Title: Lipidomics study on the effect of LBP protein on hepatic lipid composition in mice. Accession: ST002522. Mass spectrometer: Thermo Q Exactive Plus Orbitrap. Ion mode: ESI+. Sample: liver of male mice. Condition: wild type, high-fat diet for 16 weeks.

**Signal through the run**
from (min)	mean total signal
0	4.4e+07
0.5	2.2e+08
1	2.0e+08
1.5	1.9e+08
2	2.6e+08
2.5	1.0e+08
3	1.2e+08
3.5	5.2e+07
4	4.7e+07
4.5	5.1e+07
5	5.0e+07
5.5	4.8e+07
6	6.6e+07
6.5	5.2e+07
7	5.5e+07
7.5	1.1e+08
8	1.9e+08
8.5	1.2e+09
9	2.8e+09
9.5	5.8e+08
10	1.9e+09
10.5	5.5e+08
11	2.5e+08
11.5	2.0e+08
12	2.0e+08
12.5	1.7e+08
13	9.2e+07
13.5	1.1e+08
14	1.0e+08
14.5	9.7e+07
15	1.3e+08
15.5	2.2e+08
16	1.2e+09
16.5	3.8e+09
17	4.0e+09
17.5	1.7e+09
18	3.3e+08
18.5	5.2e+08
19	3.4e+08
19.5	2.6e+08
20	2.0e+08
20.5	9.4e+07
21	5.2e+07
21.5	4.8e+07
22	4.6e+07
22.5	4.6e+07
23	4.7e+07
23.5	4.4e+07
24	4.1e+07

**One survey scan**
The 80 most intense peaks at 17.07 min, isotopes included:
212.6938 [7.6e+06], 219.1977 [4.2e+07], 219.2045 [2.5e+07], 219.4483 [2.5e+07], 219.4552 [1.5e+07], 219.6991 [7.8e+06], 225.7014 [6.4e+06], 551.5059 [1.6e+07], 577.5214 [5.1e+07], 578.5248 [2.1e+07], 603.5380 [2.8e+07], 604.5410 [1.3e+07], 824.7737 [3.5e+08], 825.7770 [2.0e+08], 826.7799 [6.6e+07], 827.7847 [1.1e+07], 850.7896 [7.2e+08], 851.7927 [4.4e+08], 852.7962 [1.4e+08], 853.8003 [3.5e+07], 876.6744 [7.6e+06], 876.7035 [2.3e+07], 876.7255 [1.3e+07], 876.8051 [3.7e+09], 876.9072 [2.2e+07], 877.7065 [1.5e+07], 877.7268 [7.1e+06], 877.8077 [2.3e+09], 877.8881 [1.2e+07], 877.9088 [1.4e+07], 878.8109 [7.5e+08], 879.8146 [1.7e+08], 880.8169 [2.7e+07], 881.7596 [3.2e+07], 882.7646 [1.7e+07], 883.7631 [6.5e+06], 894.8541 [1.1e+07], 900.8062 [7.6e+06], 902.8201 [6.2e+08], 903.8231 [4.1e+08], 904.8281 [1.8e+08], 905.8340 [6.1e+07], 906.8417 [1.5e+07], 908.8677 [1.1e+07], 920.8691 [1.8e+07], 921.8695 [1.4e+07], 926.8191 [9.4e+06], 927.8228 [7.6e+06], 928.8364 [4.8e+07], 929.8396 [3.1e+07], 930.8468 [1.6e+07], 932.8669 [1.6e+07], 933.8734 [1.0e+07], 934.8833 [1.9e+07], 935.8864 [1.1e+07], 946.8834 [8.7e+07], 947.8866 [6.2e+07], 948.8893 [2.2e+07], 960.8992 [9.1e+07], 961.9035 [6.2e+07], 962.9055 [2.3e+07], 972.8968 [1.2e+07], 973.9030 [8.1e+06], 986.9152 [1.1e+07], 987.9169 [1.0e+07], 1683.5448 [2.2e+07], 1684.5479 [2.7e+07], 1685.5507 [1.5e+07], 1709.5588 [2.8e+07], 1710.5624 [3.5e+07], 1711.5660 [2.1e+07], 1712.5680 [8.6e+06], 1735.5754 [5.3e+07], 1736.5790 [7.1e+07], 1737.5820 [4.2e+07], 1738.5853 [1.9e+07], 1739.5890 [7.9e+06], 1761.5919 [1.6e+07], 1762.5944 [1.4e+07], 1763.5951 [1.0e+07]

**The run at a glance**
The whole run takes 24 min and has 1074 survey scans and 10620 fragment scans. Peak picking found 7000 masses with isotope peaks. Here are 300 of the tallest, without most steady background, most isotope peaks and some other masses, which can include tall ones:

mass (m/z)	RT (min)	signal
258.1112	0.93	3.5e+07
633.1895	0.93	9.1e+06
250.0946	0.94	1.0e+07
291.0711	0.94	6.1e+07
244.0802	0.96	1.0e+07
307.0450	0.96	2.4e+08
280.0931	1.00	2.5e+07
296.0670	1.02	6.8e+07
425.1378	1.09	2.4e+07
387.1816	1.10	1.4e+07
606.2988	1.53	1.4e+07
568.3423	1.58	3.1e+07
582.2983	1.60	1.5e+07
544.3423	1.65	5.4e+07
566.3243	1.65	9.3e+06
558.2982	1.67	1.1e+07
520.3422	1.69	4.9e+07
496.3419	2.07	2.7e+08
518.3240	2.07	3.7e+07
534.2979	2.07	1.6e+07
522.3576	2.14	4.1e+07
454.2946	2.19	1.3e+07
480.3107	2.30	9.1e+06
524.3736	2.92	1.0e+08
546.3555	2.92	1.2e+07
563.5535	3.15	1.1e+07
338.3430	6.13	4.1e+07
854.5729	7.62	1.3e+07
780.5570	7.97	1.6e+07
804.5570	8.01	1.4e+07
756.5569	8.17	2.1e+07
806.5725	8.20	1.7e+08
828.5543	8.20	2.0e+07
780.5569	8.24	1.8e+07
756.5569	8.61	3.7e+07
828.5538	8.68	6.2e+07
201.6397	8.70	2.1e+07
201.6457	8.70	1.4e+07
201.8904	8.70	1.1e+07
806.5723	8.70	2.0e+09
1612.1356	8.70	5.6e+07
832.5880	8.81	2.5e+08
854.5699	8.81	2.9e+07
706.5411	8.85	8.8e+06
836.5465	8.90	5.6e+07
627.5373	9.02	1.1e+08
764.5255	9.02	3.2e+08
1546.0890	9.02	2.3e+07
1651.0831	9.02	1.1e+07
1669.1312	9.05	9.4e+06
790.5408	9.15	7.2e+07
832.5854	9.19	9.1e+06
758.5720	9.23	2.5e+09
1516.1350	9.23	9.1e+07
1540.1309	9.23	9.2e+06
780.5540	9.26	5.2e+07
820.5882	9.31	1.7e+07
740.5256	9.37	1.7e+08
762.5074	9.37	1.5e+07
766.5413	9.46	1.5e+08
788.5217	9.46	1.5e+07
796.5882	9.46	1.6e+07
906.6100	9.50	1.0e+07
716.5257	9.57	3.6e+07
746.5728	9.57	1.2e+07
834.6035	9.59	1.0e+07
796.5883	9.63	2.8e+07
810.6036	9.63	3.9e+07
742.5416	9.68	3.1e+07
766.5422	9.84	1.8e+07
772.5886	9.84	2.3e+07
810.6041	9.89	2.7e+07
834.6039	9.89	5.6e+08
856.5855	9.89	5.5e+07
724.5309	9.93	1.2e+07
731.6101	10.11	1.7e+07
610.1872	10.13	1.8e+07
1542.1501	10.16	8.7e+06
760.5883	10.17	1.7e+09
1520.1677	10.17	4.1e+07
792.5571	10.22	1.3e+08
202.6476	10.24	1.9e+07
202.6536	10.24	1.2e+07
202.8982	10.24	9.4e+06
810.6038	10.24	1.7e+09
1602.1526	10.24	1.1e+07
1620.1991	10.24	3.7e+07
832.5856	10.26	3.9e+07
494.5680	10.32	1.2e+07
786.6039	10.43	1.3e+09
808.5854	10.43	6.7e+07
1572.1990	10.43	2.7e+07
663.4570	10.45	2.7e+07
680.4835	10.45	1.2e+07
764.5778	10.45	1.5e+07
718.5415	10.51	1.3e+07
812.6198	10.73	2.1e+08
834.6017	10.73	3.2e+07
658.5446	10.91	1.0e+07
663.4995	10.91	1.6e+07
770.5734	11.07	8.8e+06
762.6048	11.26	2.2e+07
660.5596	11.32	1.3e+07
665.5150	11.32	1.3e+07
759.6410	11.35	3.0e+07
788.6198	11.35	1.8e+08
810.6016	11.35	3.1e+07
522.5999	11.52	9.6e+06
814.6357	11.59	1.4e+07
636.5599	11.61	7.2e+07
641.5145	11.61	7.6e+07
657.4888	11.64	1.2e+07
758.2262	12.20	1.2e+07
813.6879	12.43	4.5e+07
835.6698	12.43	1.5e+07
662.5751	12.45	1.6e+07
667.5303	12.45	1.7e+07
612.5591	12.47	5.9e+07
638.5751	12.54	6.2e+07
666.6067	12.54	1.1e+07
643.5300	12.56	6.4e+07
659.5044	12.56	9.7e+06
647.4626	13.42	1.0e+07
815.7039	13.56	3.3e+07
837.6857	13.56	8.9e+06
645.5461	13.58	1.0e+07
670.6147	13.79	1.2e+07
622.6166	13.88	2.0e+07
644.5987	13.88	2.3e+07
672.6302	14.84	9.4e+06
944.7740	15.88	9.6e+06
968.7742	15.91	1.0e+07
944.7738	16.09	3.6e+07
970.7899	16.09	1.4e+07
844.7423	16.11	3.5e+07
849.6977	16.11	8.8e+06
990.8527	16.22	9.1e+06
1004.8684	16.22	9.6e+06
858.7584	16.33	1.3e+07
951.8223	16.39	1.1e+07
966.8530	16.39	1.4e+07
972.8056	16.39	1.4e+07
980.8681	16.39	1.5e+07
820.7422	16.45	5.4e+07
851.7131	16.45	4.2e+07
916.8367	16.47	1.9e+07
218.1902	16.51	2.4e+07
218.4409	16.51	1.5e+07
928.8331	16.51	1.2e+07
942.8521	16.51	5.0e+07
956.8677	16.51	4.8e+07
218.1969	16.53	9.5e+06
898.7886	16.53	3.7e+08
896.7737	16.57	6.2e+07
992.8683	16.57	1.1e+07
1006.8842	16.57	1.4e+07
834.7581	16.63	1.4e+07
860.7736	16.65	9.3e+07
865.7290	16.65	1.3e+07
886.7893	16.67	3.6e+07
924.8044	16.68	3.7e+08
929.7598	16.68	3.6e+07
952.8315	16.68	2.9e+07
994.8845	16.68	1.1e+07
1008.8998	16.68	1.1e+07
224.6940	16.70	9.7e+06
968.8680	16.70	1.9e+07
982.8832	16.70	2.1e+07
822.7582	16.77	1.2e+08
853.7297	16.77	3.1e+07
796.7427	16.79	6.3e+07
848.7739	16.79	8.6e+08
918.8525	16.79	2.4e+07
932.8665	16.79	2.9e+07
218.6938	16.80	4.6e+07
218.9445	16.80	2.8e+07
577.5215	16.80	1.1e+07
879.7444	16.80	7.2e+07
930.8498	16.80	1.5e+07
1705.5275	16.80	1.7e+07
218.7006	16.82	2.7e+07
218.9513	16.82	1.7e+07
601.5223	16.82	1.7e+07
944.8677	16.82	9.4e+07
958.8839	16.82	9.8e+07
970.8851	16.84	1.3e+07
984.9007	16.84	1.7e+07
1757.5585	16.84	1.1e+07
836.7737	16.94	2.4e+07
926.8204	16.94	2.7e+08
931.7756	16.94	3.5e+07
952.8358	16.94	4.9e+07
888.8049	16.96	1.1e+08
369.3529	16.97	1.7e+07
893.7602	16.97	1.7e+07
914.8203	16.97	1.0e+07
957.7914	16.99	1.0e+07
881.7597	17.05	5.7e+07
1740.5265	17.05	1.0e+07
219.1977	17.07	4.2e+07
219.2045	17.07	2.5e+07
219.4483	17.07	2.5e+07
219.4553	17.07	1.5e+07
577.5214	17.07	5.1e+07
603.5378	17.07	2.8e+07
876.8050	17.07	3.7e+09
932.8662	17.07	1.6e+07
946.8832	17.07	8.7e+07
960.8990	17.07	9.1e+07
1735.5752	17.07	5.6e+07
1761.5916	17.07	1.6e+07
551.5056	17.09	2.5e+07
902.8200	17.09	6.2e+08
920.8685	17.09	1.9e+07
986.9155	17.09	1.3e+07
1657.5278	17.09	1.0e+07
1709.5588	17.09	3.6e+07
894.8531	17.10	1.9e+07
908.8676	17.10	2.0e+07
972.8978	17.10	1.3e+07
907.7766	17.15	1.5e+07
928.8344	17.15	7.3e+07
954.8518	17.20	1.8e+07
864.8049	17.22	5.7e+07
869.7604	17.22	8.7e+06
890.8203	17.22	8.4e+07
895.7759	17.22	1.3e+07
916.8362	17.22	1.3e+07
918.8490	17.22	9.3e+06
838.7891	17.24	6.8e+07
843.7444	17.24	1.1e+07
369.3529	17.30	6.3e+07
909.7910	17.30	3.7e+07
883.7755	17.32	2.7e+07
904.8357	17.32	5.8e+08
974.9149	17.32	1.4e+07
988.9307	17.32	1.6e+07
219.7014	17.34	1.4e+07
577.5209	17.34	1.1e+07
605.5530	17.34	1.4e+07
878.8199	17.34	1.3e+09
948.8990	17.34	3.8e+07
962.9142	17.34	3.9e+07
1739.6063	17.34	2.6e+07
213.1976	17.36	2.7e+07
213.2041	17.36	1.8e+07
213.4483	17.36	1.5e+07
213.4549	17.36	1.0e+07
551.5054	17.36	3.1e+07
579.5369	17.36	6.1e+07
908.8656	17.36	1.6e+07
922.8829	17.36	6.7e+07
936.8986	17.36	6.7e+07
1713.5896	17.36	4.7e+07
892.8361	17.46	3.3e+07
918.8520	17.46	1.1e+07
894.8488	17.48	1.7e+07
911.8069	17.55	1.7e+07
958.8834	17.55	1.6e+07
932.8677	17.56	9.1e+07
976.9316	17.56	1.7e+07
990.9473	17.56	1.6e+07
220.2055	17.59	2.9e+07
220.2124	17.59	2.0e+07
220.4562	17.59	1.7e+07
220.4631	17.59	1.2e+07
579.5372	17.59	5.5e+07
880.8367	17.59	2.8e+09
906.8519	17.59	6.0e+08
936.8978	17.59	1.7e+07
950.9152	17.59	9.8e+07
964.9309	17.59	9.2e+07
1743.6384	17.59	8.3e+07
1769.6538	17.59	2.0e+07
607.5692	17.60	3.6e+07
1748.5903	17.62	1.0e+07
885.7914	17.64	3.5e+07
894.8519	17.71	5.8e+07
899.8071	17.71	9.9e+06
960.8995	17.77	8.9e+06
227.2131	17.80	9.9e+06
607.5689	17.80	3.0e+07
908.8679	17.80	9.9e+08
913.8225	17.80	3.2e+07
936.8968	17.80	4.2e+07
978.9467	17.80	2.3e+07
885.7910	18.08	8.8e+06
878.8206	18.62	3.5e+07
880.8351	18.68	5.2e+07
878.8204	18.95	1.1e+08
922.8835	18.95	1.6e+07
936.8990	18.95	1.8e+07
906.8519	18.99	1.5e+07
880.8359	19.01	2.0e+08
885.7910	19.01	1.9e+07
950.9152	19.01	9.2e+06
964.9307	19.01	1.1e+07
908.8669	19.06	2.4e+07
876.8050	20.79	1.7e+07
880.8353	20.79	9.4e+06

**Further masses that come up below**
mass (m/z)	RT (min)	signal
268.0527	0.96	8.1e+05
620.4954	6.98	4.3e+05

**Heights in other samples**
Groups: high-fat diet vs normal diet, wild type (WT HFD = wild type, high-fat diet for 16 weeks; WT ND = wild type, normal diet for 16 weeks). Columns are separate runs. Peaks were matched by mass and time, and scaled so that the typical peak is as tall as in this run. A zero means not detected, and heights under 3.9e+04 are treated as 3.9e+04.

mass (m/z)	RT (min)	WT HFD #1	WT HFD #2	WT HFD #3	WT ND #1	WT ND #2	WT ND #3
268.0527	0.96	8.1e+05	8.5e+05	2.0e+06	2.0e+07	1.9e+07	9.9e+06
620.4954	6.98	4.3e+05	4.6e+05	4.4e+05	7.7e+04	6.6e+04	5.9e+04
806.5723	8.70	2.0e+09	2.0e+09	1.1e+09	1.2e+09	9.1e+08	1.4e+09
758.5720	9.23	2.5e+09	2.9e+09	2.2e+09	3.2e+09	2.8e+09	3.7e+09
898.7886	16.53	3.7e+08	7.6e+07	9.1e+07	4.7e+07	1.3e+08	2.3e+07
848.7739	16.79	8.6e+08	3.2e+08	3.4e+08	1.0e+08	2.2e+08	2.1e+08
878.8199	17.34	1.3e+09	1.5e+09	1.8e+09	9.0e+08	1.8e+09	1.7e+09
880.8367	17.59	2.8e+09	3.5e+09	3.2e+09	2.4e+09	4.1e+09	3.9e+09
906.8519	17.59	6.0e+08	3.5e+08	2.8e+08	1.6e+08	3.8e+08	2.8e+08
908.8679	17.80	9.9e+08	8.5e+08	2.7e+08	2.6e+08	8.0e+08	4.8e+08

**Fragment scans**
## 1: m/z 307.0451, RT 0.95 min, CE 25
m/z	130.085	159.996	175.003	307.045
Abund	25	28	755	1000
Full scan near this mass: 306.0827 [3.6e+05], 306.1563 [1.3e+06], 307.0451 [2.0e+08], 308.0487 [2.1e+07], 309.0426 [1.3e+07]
[M+K]+ of C10H12N4O5, probably Inosine, O=c1nc[nH]c2c1ncn2C1OC(CO)C(O)C1O. (p = 0.84). Class: Purine nucleosides. Another ion of the same compound would help confirm this.
Fragment ions: 307.045 = C10H12KN4O5+ precursor | 175.003 = C5H4KN4O+

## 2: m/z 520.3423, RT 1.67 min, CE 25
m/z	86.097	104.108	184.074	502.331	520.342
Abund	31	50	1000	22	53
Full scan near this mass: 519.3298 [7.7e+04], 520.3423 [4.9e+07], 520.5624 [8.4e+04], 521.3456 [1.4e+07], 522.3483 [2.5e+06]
Level 3: LPC 18:2 | C26H50NO7P | [M+H]+.
Fragment ions: 520.342 = C26H51NO7P+ precursor | 184.074 = C5H15NO4P+ | 104.108 = C5H14NO+

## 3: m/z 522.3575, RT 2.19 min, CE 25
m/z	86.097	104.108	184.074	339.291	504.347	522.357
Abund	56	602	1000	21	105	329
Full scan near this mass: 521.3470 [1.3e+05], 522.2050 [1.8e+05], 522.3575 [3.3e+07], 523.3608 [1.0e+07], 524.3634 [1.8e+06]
Lipid: LPC 18:1 (C26H52NO7P, [M+H]+).
Fragment ions: 522.357 = C26H53NO7P+ precursor | 184.074 = C5H15NO4P+ | 104.108 = C5H14NO+ | 86.097 = C5H12N+

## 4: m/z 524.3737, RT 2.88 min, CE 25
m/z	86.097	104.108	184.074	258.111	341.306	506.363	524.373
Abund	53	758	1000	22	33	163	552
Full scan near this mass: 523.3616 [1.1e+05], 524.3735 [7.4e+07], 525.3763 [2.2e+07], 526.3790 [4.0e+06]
LPC 18:0, C26H54NO7P, [M+H]+; lysophosphatidylcholine by its class-specific fragments.
Fragment ions: 524.373 = C26H55NO7P+ precursor | 506.363 = C26H53NO6P+ | 184.074 = C5H15NO4P+ | 104.108 = C5H14NO+ | 86.097 = C5H12N+

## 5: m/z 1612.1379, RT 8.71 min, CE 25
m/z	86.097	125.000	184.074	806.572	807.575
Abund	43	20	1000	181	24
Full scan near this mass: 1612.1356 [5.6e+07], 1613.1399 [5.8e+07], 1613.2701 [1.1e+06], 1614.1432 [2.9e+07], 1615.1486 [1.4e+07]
Likely the lipid PC 38:6 (C46H80NO8P, [2M+H]+). Another ion of the same compound would help confirm this. (p = 0.88).
Fragment ions: 184.074 = C5H15NO4P+ | 86.097 = C5H12N+

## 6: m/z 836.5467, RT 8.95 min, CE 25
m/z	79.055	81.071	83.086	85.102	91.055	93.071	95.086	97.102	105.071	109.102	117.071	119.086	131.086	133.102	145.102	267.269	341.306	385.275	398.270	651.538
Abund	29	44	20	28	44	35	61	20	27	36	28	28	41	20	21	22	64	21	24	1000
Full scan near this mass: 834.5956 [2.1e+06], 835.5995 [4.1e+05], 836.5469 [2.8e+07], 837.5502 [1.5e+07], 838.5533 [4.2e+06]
[M+H]+ of PS 40:6, C46H78NO10P (rule-based lipid annotation).
Fragment ions: 131.086 = C10H11+ | 95.086 = C7H11+ | 91.055 = C7H7+ | 81.071 = C6H9+

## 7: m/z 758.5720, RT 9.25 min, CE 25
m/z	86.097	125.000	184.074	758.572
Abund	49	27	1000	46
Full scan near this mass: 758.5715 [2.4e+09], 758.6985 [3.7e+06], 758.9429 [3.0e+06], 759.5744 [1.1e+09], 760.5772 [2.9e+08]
[M+H]+ of PC 34:2, C42H80NO8P. (p = 0.99).
Fragment ions: 758.572 = C42H81NO8P+ precursor | 184.074 = C5H15NO4P+ | 86.097 = C5H12N+

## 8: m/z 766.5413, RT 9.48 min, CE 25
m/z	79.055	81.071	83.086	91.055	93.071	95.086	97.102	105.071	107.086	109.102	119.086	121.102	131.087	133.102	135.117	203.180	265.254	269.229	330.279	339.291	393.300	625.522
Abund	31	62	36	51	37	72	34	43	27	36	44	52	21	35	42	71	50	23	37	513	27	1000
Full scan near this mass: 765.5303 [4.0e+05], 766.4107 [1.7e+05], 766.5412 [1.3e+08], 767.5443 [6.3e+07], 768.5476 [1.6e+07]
Fragments are those of a phosphatidylethanolamine. Mass fits PE 38:5, C43H76NO8P, as [M+H]+.
Fragment ions: 203.180 = C15H23+ | 135.117 = C10H15+ | 121.102 = C9H13+ | 119.086 = C9H11+ | 105.071 = C8H9+ | 95.086 = C7H11+ | 91.055 = C7H7+ | 81.071 = C6H9+

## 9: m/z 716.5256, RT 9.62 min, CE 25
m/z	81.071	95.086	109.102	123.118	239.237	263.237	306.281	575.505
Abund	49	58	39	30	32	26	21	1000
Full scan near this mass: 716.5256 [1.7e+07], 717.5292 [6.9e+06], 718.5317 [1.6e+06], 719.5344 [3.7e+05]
Fragments are those of a phosphatidylethanolamine. Mass fits PE 34:2, C39H74NO8P, as [M+H]+.
Fragment ions: 95.086 = C7H11+ | 81.071 = C6H9+

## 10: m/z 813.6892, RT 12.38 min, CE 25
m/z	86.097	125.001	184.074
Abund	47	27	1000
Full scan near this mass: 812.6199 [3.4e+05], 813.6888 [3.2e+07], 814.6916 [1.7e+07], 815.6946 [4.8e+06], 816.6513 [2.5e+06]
[M+H]+ of SM 42:2;O2, C47H93N2O6P. (p = 0.98).
Fragment ions: 184.074 = C5H15NO4P+ | 86.097 = C5H12N+

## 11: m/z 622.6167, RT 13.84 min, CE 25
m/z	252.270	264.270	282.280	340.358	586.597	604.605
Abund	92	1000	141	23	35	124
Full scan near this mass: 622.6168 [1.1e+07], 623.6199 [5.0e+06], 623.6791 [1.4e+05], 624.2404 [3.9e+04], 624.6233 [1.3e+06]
Lipid: Cer 18:1;O2/22:0 (C40H79NO3, [M+H]+).
Fragment ions: 252.270 = C17H34N+

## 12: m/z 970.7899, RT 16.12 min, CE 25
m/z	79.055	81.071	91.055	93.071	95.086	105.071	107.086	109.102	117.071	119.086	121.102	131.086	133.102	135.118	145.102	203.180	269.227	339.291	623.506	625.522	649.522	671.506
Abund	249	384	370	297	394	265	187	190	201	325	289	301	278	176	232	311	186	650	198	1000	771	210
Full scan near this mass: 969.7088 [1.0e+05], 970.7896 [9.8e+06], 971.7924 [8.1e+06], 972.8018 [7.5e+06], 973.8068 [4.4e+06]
[M+NH4]+ of TG 60:11, C63H100O6 (rule-based lipid annotation).
Fragment ions: 671.506 = C45H67O4+ | 625.522 = C41H69O4+ | 203.180 = C15H23+ | 145.102 = C11H13+ | 135.118 = C10H15+ | 133.102 = C10H13+ | 131.086 = C10H11+ | 121.102 = C9H13+ | 119.086 = C9H11+ | 117.071 = C9H9+ | 109.102 = C8H13+ | 107.086 = C8H11+ | 105.071 = C8H9+ | 95.086 = C7H11+ | 93.071 = C7H9+ | 91.055 = C7H7+ | 81.071 = C6H9+ | 79.055 = C6H7+

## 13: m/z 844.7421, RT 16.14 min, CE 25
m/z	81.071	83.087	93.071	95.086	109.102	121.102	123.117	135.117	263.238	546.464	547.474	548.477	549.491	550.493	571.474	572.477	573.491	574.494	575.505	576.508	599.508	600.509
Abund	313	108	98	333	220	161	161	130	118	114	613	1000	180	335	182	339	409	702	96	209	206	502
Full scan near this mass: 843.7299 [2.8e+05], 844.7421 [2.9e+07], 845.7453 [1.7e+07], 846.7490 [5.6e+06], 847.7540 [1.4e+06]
Lipid: TG 50:4 (C53H94O6, [M+NH4]+).
Fragment ions: 599.508 = C39H67O4+ | 573.491 = C37H65O4+ | 549.491 = C35H65O4+ | 263.238 = C18H31O+ | 135.117 = C10H15+ | 123.117 = C9H15+ | 121.102 = C9H13+ | 109.102 = C8H13+ | 95.086 = C7H11+ | 93.071 = C7H9+ | 83.087 = C6H11+ | 81.071 = C6H9+

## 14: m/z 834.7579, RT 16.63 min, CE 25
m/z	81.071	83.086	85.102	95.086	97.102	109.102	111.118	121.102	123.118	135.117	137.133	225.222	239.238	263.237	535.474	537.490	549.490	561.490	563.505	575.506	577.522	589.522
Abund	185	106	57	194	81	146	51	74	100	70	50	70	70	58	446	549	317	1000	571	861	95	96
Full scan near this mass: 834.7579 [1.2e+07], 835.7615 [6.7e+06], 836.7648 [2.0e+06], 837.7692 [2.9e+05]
Level 3: TG 49:2 | C52H96O6 | [M+NH4]+.
Fragment ions: 589.522 = C38H69O4+ | 549.490 = C35H65O4+ | 239.238 = C16H31O+ | 137.133 = C10H17+ | 135.117 = C10H15+ | 123.118 = C9H15+ | 121.102 = C9H13+ | 111.118 = C8H15+ | 109.102 = C8H13+ | 97.102 = C7H13+ | 95.086 = C7H11+ | 85.102 = C6H13+ | 83.086 = C6H11+ | 81.071 = C6H9+

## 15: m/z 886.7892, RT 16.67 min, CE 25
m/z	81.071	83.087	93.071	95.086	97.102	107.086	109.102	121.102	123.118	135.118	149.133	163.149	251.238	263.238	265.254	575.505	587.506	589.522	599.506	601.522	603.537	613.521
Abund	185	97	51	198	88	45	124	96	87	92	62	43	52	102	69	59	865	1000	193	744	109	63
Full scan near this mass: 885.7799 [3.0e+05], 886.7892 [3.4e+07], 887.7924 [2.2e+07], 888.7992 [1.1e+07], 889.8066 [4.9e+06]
Level 3: TG 53:4 | C56H100O6 | [M+NH4]+.
Fragment ions: 601.522 = C39H69O4+ | 599.506 = C39H67O4+ | 589.522 = C38H69O4+ | 251.238 = C17H31O+ | 163.149 = C12H19+ | 149.133 = C11H17+ | 135.118 = C10H15+ | 123.118 = C9H15+ | 121.102 = C9H13+ | 109.102 = C8H13+ | 107.086 = C8H11+ | 97.102 = C7H13+ | 95.086 = C7H11+ | 93.071 = C7H9+ | 83.087 = C6H11+ | 81.071 = C6H9+

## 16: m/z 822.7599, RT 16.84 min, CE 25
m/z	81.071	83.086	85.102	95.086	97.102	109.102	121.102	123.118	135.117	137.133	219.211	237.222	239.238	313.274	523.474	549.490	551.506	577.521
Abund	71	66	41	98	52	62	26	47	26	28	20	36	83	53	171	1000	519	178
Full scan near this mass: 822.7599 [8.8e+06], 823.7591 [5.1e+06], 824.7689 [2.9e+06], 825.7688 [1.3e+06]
triacylglycerol; TG 48:1; C51H96O6; [M+NH4]+.
Fragment ions: 123.118 = C9H15+ | 109.102 = C8H13+ | 97.102 = C7H13+ | 95.086 = C7H11+ | 85.102 = C6H13+ | 83.086 = C6H11+ | 81.071 = C6H9+

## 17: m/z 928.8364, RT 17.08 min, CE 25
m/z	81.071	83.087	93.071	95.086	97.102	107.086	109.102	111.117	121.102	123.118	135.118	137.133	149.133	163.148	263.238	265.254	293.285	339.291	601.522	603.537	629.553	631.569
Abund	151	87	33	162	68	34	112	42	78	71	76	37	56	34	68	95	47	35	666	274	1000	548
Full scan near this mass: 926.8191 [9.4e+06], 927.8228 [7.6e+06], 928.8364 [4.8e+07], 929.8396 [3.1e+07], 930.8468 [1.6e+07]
triacylglycerol; TG 56:4; C59H106O6; [M+NH4]+.
Fragment ions: 631.569 = C41H75O4+ | 629.553 = C41H73O4+ | 601.522 = C39H69O4+ | 149.133 = C11H17+ | 135.118 = C10H15+ | 123.118 = C9H15+ | 121.102 = C9H13+ | 111.117 = C8H15+ | 109.102 = C8H13+ | 97.102 = C7H13+ | 95.086 = C7H11+ | 83.087 = C6H11+ | 81.071 = C6H9+

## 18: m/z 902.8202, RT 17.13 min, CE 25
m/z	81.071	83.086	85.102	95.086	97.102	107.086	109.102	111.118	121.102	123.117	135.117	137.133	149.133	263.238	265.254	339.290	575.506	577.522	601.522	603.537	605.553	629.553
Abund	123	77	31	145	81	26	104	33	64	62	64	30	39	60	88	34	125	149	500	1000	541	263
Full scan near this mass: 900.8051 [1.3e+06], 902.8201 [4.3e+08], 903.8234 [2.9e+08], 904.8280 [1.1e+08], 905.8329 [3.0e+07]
Lipid: TG 54:3 (C57H104O6, [M+NH4]+).
Fragment ions: 629.553 = C41H73O4+ | 263.238 = C18H31O+ | 135.117 = C10H15+ | 123.117 = C9H15+ | 121.102 = C9H13+ | 109.102 = C8H13+ | 97.102 = C7H13+ | 95.086 = C7H11+ | 83.086 = C6H11+ | 81.071 = C6H9+

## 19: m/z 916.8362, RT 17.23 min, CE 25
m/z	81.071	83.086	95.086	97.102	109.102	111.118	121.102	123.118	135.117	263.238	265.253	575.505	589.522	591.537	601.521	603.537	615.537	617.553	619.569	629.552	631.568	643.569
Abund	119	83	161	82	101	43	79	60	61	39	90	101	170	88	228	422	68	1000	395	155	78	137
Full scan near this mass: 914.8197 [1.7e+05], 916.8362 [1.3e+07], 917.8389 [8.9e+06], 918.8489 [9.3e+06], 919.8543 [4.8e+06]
Lipid: TG 55:3 (C58H106O6, [M+NH4]+).
Fragment ions: 619.569 = C40H75O4+ | 135.117 = C10H15+ | 123.118 = C9H15+ | 121.102 = C9H13+ | 111.118 = C8H15+ | 109.102 = C8H13+ | 97.102 = C7H13+ | 95.086 = C7H11+ | 83.086 = C6H11+ | 81.071 = C6H9+

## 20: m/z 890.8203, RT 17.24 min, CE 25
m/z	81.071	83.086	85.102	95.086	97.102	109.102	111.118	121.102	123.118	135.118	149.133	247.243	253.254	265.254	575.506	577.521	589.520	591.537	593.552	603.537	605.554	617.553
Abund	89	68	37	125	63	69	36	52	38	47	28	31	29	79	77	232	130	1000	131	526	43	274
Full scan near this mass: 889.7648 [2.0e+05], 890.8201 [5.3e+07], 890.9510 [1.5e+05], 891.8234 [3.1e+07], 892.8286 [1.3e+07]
triacylglycerol; TG 53:2; C56H104O6; [M+NH4]+.
Fragment ions: 605.554 = C39H73O4+ | 575.506 = C37H67O4+ | 135.118 = C10H15+ | 121.102 = C9H13+ | 109.102 = C8H13+ | 97.102 = C7H13+ | 95.086 = C7H11+ | 83.086 = C6H11+ | 81.071 = C6H9+

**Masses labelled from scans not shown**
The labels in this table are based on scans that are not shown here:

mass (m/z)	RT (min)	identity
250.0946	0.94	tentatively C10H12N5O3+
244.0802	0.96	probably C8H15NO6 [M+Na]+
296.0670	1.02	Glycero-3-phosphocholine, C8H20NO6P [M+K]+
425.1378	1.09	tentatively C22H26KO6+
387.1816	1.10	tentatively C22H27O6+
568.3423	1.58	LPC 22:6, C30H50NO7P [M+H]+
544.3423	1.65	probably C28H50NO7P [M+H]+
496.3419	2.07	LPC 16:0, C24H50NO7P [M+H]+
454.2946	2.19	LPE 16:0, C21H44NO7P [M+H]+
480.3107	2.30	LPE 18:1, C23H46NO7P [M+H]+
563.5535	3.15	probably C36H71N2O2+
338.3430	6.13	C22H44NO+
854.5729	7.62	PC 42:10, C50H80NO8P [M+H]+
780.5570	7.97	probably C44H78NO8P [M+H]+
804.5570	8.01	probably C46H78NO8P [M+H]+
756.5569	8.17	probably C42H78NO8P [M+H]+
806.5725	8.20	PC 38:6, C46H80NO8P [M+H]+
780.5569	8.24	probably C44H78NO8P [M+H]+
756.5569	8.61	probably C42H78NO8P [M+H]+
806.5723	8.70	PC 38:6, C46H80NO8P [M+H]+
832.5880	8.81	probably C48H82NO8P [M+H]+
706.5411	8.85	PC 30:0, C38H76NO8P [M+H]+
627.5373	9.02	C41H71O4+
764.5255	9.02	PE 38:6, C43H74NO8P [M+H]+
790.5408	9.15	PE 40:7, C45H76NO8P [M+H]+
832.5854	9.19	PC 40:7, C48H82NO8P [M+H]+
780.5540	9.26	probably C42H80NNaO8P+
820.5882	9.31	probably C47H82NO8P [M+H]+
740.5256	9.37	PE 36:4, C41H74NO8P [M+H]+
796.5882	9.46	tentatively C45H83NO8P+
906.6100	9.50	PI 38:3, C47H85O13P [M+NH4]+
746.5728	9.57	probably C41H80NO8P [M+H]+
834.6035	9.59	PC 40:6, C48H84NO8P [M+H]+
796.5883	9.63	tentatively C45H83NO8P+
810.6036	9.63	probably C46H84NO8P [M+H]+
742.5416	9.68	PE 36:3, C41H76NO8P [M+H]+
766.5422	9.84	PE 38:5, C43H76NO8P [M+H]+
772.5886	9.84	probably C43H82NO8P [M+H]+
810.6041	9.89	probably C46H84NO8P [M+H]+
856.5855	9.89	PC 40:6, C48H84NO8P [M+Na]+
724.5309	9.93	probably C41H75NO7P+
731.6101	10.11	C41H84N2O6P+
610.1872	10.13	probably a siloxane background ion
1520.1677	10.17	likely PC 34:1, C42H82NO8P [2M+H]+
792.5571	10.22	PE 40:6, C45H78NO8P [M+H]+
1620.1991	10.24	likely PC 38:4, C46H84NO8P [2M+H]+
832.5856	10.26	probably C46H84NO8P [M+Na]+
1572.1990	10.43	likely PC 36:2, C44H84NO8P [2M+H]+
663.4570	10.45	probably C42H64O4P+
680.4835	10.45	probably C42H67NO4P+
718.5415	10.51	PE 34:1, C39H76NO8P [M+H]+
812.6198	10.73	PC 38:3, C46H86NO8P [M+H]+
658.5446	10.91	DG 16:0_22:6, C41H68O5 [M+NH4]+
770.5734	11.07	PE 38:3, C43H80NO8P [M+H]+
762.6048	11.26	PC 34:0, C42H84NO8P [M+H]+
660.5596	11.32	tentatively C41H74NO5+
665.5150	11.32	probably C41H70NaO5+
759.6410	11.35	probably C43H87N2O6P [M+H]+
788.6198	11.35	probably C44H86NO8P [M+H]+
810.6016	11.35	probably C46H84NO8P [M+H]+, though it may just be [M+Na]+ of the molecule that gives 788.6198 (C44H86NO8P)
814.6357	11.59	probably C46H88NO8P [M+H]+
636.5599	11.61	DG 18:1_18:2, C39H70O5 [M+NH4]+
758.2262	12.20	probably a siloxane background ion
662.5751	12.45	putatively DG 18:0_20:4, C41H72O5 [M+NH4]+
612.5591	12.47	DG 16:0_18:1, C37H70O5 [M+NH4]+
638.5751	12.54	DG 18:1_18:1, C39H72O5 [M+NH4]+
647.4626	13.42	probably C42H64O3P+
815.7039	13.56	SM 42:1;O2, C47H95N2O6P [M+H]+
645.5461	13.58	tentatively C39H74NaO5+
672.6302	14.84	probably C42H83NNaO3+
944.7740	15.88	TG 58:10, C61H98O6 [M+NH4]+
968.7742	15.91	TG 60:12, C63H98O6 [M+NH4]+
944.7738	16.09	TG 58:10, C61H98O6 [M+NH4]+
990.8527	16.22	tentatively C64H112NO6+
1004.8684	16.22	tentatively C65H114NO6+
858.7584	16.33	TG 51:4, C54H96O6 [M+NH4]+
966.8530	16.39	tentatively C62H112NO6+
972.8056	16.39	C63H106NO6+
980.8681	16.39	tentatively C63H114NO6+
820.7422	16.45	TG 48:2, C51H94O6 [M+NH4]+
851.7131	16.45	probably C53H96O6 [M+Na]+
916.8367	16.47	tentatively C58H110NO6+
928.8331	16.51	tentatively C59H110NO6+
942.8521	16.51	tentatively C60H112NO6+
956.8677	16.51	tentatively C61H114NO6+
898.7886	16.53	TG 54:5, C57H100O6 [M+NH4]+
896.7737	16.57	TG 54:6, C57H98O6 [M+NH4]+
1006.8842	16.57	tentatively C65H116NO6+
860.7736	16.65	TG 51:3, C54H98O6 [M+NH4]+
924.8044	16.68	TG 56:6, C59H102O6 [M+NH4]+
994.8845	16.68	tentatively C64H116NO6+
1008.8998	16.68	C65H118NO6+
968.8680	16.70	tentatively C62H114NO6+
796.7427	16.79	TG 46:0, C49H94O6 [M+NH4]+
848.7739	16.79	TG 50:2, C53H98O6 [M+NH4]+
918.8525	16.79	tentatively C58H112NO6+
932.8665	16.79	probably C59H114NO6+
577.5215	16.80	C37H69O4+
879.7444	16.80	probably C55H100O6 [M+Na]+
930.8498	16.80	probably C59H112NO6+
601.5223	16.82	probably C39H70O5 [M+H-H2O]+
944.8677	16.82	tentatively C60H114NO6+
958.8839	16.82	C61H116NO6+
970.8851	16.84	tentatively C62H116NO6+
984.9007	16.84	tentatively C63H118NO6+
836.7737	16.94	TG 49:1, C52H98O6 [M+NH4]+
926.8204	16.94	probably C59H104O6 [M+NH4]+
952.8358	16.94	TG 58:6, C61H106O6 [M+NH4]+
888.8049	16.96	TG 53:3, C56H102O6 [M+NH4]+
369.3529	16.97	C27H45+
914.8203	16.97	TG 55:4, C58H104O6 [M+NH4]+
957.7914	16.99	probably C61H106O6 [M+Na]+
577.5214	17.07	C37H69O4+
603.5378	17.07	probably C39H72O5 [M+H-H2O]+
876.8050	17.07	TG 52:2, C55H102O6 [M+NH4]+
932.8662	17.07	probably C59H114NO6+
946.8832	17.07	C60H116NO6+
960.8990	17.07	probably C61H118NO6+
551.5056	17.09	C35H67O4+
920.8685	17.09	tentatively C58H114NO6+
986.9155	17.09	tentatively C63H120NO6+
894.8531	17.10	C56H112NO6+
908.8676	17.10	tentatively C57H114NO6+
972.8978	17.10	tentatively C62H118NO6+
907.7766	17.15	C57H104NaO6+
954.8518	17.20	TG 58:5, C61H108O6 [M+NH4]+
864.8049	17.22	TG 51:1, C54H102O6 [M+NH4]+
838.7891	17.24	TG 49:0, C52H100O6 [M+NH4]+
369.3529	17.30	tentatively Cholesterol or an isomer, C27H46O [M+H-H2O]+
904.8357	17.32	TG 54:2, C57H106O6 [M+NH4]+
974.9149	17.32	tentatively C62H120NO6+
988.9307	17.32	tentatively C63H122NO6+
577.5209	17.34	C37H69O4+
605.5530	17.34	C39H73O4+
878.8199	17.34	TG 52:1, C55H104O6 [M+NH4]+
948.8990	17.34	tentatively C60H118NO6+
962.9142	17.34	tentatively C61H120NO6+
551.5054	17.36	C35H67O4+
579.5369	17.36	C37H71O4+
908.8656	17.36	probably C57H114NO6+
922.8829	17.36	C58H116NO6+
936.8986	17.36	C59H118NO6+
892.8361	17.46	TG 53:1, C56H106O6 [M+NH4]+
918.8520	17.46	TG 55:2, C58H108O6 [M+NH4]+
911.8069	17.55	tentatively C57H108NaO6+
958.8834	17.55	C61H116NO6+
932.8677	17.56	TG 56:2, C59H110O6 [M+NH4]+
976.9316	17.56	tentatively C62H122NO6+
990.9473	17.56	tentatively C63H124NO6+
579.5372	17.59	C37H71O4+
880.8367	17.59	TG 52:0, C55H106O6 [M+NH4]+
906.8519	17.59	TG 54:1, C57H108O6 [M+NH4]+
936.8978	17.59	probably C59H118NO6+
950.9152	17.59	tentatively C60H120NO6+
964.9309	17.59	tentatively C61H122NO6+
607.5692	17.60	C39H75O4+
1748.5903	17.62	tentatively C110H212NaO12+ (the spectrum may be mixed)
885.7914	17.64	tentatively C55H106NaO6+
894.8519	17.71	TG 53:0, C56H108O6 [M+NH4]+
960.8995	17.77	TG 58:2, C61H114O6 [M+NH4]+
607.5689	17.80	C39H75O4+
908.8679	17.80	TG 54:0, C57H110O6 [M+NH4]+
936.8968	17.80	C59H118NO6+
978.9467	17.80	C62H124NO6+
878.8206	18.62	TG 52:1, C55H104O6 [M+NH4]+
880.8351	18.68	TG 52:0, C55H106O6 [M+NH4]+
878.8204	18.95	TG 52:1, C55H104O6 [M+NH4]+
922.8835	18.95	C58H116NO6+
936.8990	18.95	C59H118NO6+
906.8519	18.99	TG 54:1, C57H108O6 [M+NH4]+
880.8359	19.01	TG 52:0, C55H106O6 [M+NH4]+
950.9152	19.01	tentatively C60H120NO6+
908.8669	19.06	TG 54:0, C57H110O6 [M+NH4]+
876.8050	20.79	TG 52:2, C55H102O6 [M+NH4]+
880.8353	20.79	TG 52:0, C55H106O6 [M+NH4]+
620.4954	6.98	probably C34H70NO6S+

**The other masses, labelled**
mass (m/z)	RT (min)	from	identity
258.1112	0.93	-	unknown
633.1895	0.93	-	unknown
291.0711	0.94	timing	probably [M+Na]+ of the molecule that gives 307.0450 (likely Inosine)
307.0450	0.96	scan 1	likely Inosine, C10H12N4O5 [M+K]+
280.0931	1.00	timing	probably [M+Na]+ of the molecule that gives 296.0670 (Glycero-3-phosphocholine)
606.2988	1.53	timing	probably [M+K]+ of the molecule that gives 568.3423 (LPC 22:6)
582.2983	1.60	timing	probably [M+K]+ of the molecule that gives 544.3423 (C28H50NO7P)
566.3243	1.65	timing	probably [M+Na]+ of the molecule that gives 544.3423 (C28H50NO7P)
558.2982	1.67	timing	probably [M+K]+ of the molecule that gives 520.3422 (LPC 18:2)
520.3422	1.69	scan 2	LPC 18:2, C26H50NO7P [M+H]+
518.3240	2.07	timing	probably [M+Na]+ of the molecule that gives 496.3419 (LPC 16:0)
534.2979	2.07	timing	probably [M+K]+ of the molecule that gives 496.3419 (LPC 16:0)
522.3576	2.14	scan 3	LPC 18:1, C26H52NO7P [M+H]+
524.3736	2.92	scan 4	LPC 18:0, C26H54NO7P [M+H]+
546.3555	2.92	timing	probably [M+Na]+ of the molecule that gives 524.3736 (LPC 18:0)
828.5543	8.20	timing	probably [M+Na]+ of the molecule that gives 806.5725 (PC 38:6)
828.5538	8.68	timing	probably [M+Na]+ of the molecule that gives 806.5723 (PC 38:6)
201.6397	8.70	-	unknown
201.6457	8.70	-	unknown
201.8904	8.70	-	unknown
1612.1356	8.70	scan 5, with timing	probably [2M+H]+ of the molecule that gives 806.5723 (PC 38:6)
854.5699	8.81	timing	probably [M+Na]+ of the molecule that gives 832.5880 (C48H82NO8P)
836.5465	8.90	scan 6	PS 40:6, C46H78NO10P [M+H]+
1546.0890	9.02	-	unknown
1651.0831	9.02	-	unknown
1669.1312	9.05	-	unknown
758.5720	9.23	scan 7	PC 34:2, C42H80NO8P [M+H]+
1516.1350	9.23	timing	probably [2M+H]+ of the molecule that gives 758.5720 (PC 34:2)
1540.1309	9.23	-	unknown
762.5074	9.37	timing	probably [M+Na]+ of the molecule that gives 740.5256 (PE 36:4)
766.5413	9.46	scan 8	PE 38:5, C43H76NO8P [M+H]+
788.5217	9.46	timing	probably [M+Na]+ of the molecule that gives 766.5413 (PE 38:5)
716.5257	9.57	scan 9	PE 34:2, C39H74NO8P [M+H]+
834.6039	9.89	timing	probably [M+H]+ of the molecule that gives 856.5855 (PC 40:6)
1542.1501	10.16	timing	probably [2M+Na]+ of the molecule that gives 1520.1677 (likely PC 34:1)
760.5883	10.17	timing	probably [M+H]+ of the molecule that gives 1520.1677 (likely PC 34:1)
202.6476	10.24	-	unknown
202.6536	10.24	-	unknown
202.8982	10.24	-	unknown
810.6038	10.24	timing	probably [M+H]+ of the molecule that gives 1620.1991 (likely PC 38:4)
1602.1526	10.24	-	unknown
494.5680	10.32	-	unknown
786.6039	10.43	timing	probably [M+H]+ of the molecule that gives 1572.1990 (likely PC 36:2)
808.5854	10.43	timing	probably [M+Na]+ of the molecule that gives 1572.1990 (likely PC 36:2)
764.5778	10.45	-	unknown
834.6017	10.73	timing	probably [M+Na]+ of the molecule that gives 812.6198 (PC 38:3)
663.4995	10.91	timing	probably [M+Na]+ of the molecule that gives 658.5446 (DG 16:0_22:6)
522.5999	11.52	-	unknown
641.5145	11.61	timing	probably [M+Na]+ of the molecule that gives 636.5599 (DG 18:1_18:2)
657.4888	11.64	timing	probably [M+K]+ of the molecule that gives 636.5599 (DG 18:1_18:2)
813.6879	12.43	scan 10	SM 42:2;O2, C47H93N2O6P [M+H]+
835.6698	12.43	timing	probably [M+Na]+ of the molecule that gives 813.6879 (SM 42:2;O2)
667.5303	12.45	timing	probably [M+Na]+ of the molecule that gives 662.5751 (putatively DG 18:0_20:4)
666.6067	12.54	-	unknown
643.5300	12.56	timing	probably [M+Na]+ of the molecule that gives 638.5751 (DG 18:1_18:1)
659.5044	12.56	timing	probably [M+K]+ of the molecule that gives 638.5751 (DG 18:1_18:1)
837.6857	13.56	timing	probably [M+Na]+ of the molecule that gives 815.7039 (SM 42:1;O2)
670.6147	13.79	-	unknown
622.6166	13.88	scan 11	Cer 18:1;O2/22:0, C40H79NO3 [M+H]+
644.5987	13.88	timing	probably [M+Na]+ of the molecule that gives 622.6166 (Cer 18:1;O2/22:0)
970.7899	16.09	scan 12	TG 60:11, C63H100O6 [M+NH4]+
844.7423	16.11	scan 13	TG 50:4, C53H94O6 [M+NH4]+
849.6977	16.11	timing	probably [M+Na]+ of the molecule that gives 844.7423 (TG 50:4)
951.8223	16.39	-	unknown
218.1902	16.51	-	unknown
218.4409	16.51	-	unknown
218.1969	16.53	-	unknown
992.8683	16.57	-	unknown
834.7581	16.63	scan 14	TG 49:2, C52H96O6 [M+NH4]+
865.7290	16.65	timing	probably [M+Na]+ of the molecule that gives 860.7736 (TG 51:3)
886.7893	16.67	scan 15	TG 53:4, C56H100O6 [M+NH4]+
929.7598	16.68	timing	probably [M+Na]+ of the molecule that gives 924.8044 (TG 56:6)
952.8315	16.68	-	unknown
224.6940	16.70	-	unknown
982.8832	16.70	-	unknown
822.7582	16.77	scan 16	TG 48:1, C51H96O6 [M+NH4]+
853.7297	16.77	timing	probably [M+Na]+ of the molecule that gives 848.7739 (TG 50:2)
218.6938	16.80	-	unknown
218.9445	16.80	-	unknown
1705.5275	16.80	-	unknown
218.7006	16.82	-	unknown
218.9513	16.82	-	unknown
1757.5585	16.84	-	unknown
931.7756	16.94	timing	probably [M+Na]+ of the molecule that gives 926.8204 (C59H104O6)
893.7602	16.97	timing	probably [M+Na]+ of the molecule that gives 888.8049 (TG 53:3)
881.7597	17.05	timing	probably [M+Na]+ of the molecule that gives 876.8050 (TG 52:2)
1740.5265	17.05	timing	probably [2M+Na]+ of the molecule that gives 876.8050 (TG 52:2)
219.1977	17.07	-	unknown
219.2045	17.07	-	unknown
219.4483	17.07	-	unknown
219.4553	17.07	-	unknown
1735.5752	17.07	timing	probably [2M+NH4]+ of the molecule that gives 876.8050 (TG 52:2)
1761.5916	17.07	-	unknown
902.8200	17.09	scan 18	TG 54:3, C57H104O6 [M+NH4]+
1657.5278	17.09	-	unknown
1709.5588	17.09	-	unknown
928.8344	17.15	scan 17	TG 56:4, C59H106O6 [M+NH4]+
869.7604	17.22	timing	probably [M+Na]+ of the molecule that gives 864.8049 (TG 51:1)
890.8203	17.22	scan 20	TG 53:2, C56H104O6 [M+NH4]+
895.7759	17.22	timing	probably [M+Na]+ of the molecule that gives 890.8203 (TG 53:2)
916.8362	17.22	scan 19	TG 55:3, C58H106O6 [M+NH4]+
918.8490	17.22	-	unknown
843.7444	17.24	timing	probably [M+Na]+ of the molecule that gives 838.7891 (TG 49:0)
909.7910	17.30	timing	probably [M+Na]+ of the molecule that gives 904.8357 (TG 54:2)
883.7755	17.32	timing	probably [M+Na]+ of the molecule that gives 878.8199 (TG 52:1)
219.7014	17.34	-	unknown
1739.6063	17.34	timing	probably [2M+NH4]+ of the molecule that gives 878.8199 (TG 52:1)
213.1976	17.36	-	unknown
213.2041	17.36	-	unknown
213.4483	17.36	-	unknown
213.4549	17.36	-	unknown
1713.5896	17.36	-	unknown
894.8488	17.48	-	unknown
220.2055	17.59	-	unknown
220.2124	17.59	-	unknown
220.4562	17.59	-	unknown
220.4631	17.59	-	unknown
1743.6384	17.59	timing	probably [2M+NH4]+ of the molecule that gives 880.8367 (TG 52:0)
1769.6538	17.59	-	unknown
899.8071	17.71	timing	probably [M+Na]+ of the molecule that gives 894.8519 (TG 53:0)
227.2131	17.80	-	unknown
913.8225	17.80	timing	probably [M+Na]+ of the molecule that gives 908.8679 (TG 54:0)
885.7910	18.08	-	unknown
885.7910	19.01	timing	probably [M+Na]+ of the molecule that gives 880.8359 (TG 52:0)
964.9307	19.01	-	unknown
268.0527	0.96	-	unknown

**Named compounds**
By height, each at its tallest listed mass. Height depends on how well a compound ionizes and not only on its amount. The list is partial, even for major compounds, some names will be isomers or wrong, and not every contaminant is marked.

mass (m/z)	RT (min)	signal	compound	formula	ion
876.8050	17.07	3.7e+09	TG 52:2	C55H102O6	[M+NH4]+
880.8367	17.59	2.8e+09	TG 52:0	C55H106O6	[M+NH4]+
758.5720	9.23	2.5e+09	PC 34:2	C42H80NO8P	[M+H]+
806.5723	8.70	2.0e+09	PC 38:6	C46H80NO8P	[M+H]+
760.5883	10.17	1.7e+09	likely PC 34:1	C42H82NO8P	probably [M+H]+
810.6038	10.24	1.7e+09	likely PC 38:4	C46H84NO8P	probably [M+H]+
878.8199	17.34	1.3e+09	TG 52:1	C55H104O6	[M+NH4]+
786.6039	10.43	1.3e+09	likely PC 36:2	C44H84NO8P	probably [M+H]+
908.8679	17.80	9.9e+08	TG 54:0	C57H110O6	[M+NH4]+
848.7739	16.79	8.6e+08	TG 50:2	C53H98O6	[M+NH4]+
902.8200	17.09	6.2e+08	TG 54:3	C57H104O6	[M+NH4]+
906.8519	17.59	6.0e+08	TG 54:1	C57H108O6	[M+NH4]+
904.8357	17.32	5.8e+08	TG 54:2	C57H106O6	[M+NH4]+
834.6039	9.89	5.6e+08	PC 40:6	C48H84NO8P	probably [M+H]+
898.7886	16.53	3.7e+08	TG 54:5	C57H100O6	[M+NH4]+
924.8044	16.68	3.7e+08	TG 56:6	C59H102O6	[M+NH4]+
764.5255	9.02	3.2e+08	PE 38:6	C43H74NO8P	[M+H]+
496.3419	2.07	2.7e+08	LPC 16:0	C24H50NO7P	[M+H]+
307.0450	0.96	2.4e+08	likely Inosine	C10H12N4O5	[M+K]+
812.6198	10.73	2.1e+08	PC 38:3	C46H86NO8P	[M+H]+
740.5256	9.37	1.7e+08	PE 36:4	C41H74NO8P	[M+H]+
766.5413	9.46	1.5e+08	PE 38:5	C43H76NO8P	[M+H]+
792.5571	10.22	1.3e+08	PE 40:6	C45H78NO8P	[M+H]+
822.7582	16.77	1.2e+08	TG 48:1	C51H96O6	[M+NH4]+
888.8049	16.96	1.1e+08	TG 53:3	C56H102O6	[M+NH4]+
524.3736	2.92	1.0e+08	LPC 18:0	C26H54NO7P	[M+H]+
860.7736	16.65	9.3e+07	TG 51:3	C54H98O6	[M+NH4]+
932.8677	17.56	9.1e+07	TG 56:2	C59H110O6	[M+NH4]+
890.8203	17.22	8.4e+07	TG 53:2	C56H104O6	[M+NH4]+
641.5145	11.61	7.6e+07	DG 18:1_18:2	C39H70O5	probably [M+Na]+
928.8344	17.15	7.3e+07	TG 56:4	C59H106O6	[M+NH4]+
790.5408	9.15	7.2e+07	PE 40:7	C45H76NO8P	[M+H]+
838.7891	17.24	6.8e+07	TG 49:0	C52H100O6	[M+NH4]+
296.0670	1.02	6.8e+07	Glycero-3-phosphocholine	C8H20NO6P	[M+K]+
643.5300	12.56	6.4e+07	DG 18:1_18:1	C39H72O5	probably [M+Na]+
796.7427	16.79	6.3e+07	TG 46:0	C49H94O6	[M+NH4]+
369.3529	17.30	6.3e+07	tentatively Cholesterol or an isomer	C27H46O	[M+H-H2O]+
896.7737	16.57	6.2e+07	TG 54:6	C57H98O6	[M+NH4]+
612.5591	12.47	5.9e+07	DG 16:0_18:1	C37H70O5	[M+NH4]+
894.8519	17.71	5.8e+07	TG 53:0	C56H108O6	[M+NH4]+
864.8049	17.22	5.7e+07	TG 51:1	C54H102O6	[M+NH4]+
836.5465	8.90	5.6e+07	PS 40:6	C46H78NO10P	[M+H]+
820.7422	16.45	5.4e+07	TG 48:2	C51H94O6	[M+NH4]+
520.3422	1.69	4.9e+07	LPC 18:2	C26H50NO7P	[M+H]+
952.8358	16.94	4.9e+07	TG 58:6	C61H106O6	[M+NH4]+
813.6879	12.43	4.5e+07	SM 42:2;O2	C47H93N2O6P	[M+H]+
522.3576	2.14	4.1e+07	LPC 18:1	C26H52NO7P	[M+H]+
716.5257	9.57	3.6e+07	PE 34:2	C39H74NO8P	[M+H]+
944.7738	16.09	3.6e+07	TG 58:10	C61H98O6	[M+NH4]+
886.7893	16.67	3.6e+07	TG 53:4	C56H100O6	[M+NH4]+
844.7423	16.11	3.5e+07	TG 50:4	C53H94O6	[M+NH4]+
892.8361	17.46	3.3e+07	TG 53:1	C56H106O6	[M+NH4]+
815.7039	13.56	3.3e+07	SM 42:1;O2	C47H95N2O6P	[M+H]+
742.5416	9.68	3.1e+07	PE 36:3	C41H76NO8P	[M+H]+
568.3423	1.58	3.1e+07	LPC 22:6	C30H50NO7P	[M+H]+
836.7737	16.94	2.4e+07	TG 49:1	C52H98O6	[M+NH4]+
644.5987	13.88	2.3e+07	Cer 18:1;O2/22:0	C40H79NO3	probably [M+Na]+
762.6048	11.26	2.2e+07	PC 34:0	C42H84NO8P	[M+H]+
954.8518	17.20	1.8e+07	TG 58:5	C61H108O6	[M+NH4]+
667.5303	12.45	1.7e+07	putatively DG 18:0_20:4	C41H72O5	probably [M+Na]+
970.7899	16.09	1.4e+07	TG 60:11	C63H100O6	[M+NH4]+
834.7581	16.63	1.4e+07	TG 49:2	C52H96O6	[M+NH4]+
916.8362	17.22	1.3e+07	TG 55:3	C58H106O6	[M+NH4]+
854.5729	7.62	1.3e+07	PC 42:10	C50H80NO8P	[M+H]+
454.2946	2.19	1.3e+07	LPE 16:0	C21H44NO7P	[M+H]+
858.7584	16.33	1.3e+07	TG 51:4	C54H96O6	[M+NH4]+
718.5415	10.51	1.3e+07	PE 34:1	C39H76NO8P	[M+H]+

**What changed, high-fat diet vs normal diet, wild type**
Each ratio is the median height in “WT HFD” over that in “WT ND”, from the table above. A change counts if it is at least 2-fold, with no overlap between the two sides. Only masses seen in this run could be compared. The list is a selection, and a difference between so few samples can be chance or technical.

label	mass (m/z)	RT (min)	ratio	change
probably C34H70NO6S+	620.4954	6.98	6.7	more in WT HFD
TG 54:5, C57H100O6 [M+NH4]+	898.7886	16.53	1.9	not clearly different
TG 54:0, C57H110O6 [M+NH4]+	908.8679	17.80	1.8	not clearly different
PC 38:6, C46H80NO8P [M+H]+	806.5723	8.70	1.7	not clearly different
TG 50:2, C53H98O6 [M+NH4]+	848.7739	16.79	1.6	not clearly different
TG 54:1, C57H108O6 [M+NH4]+	906.8519	17.59	1.2	not clearly different
TG 52:1, C55H104O6 [M+NH4]+	878.8199	17.34	0.88	not clearly different
TG 52:0, C55H106O6 [M+NH4]+	880.8367	17.59	0.82	not clearly different
PC 34:2, C42H80NO8P [M+H]+	758.5720	9.23	0.78	not clearly different
unknown	268.0527	0.96	0.045	less in WT HFD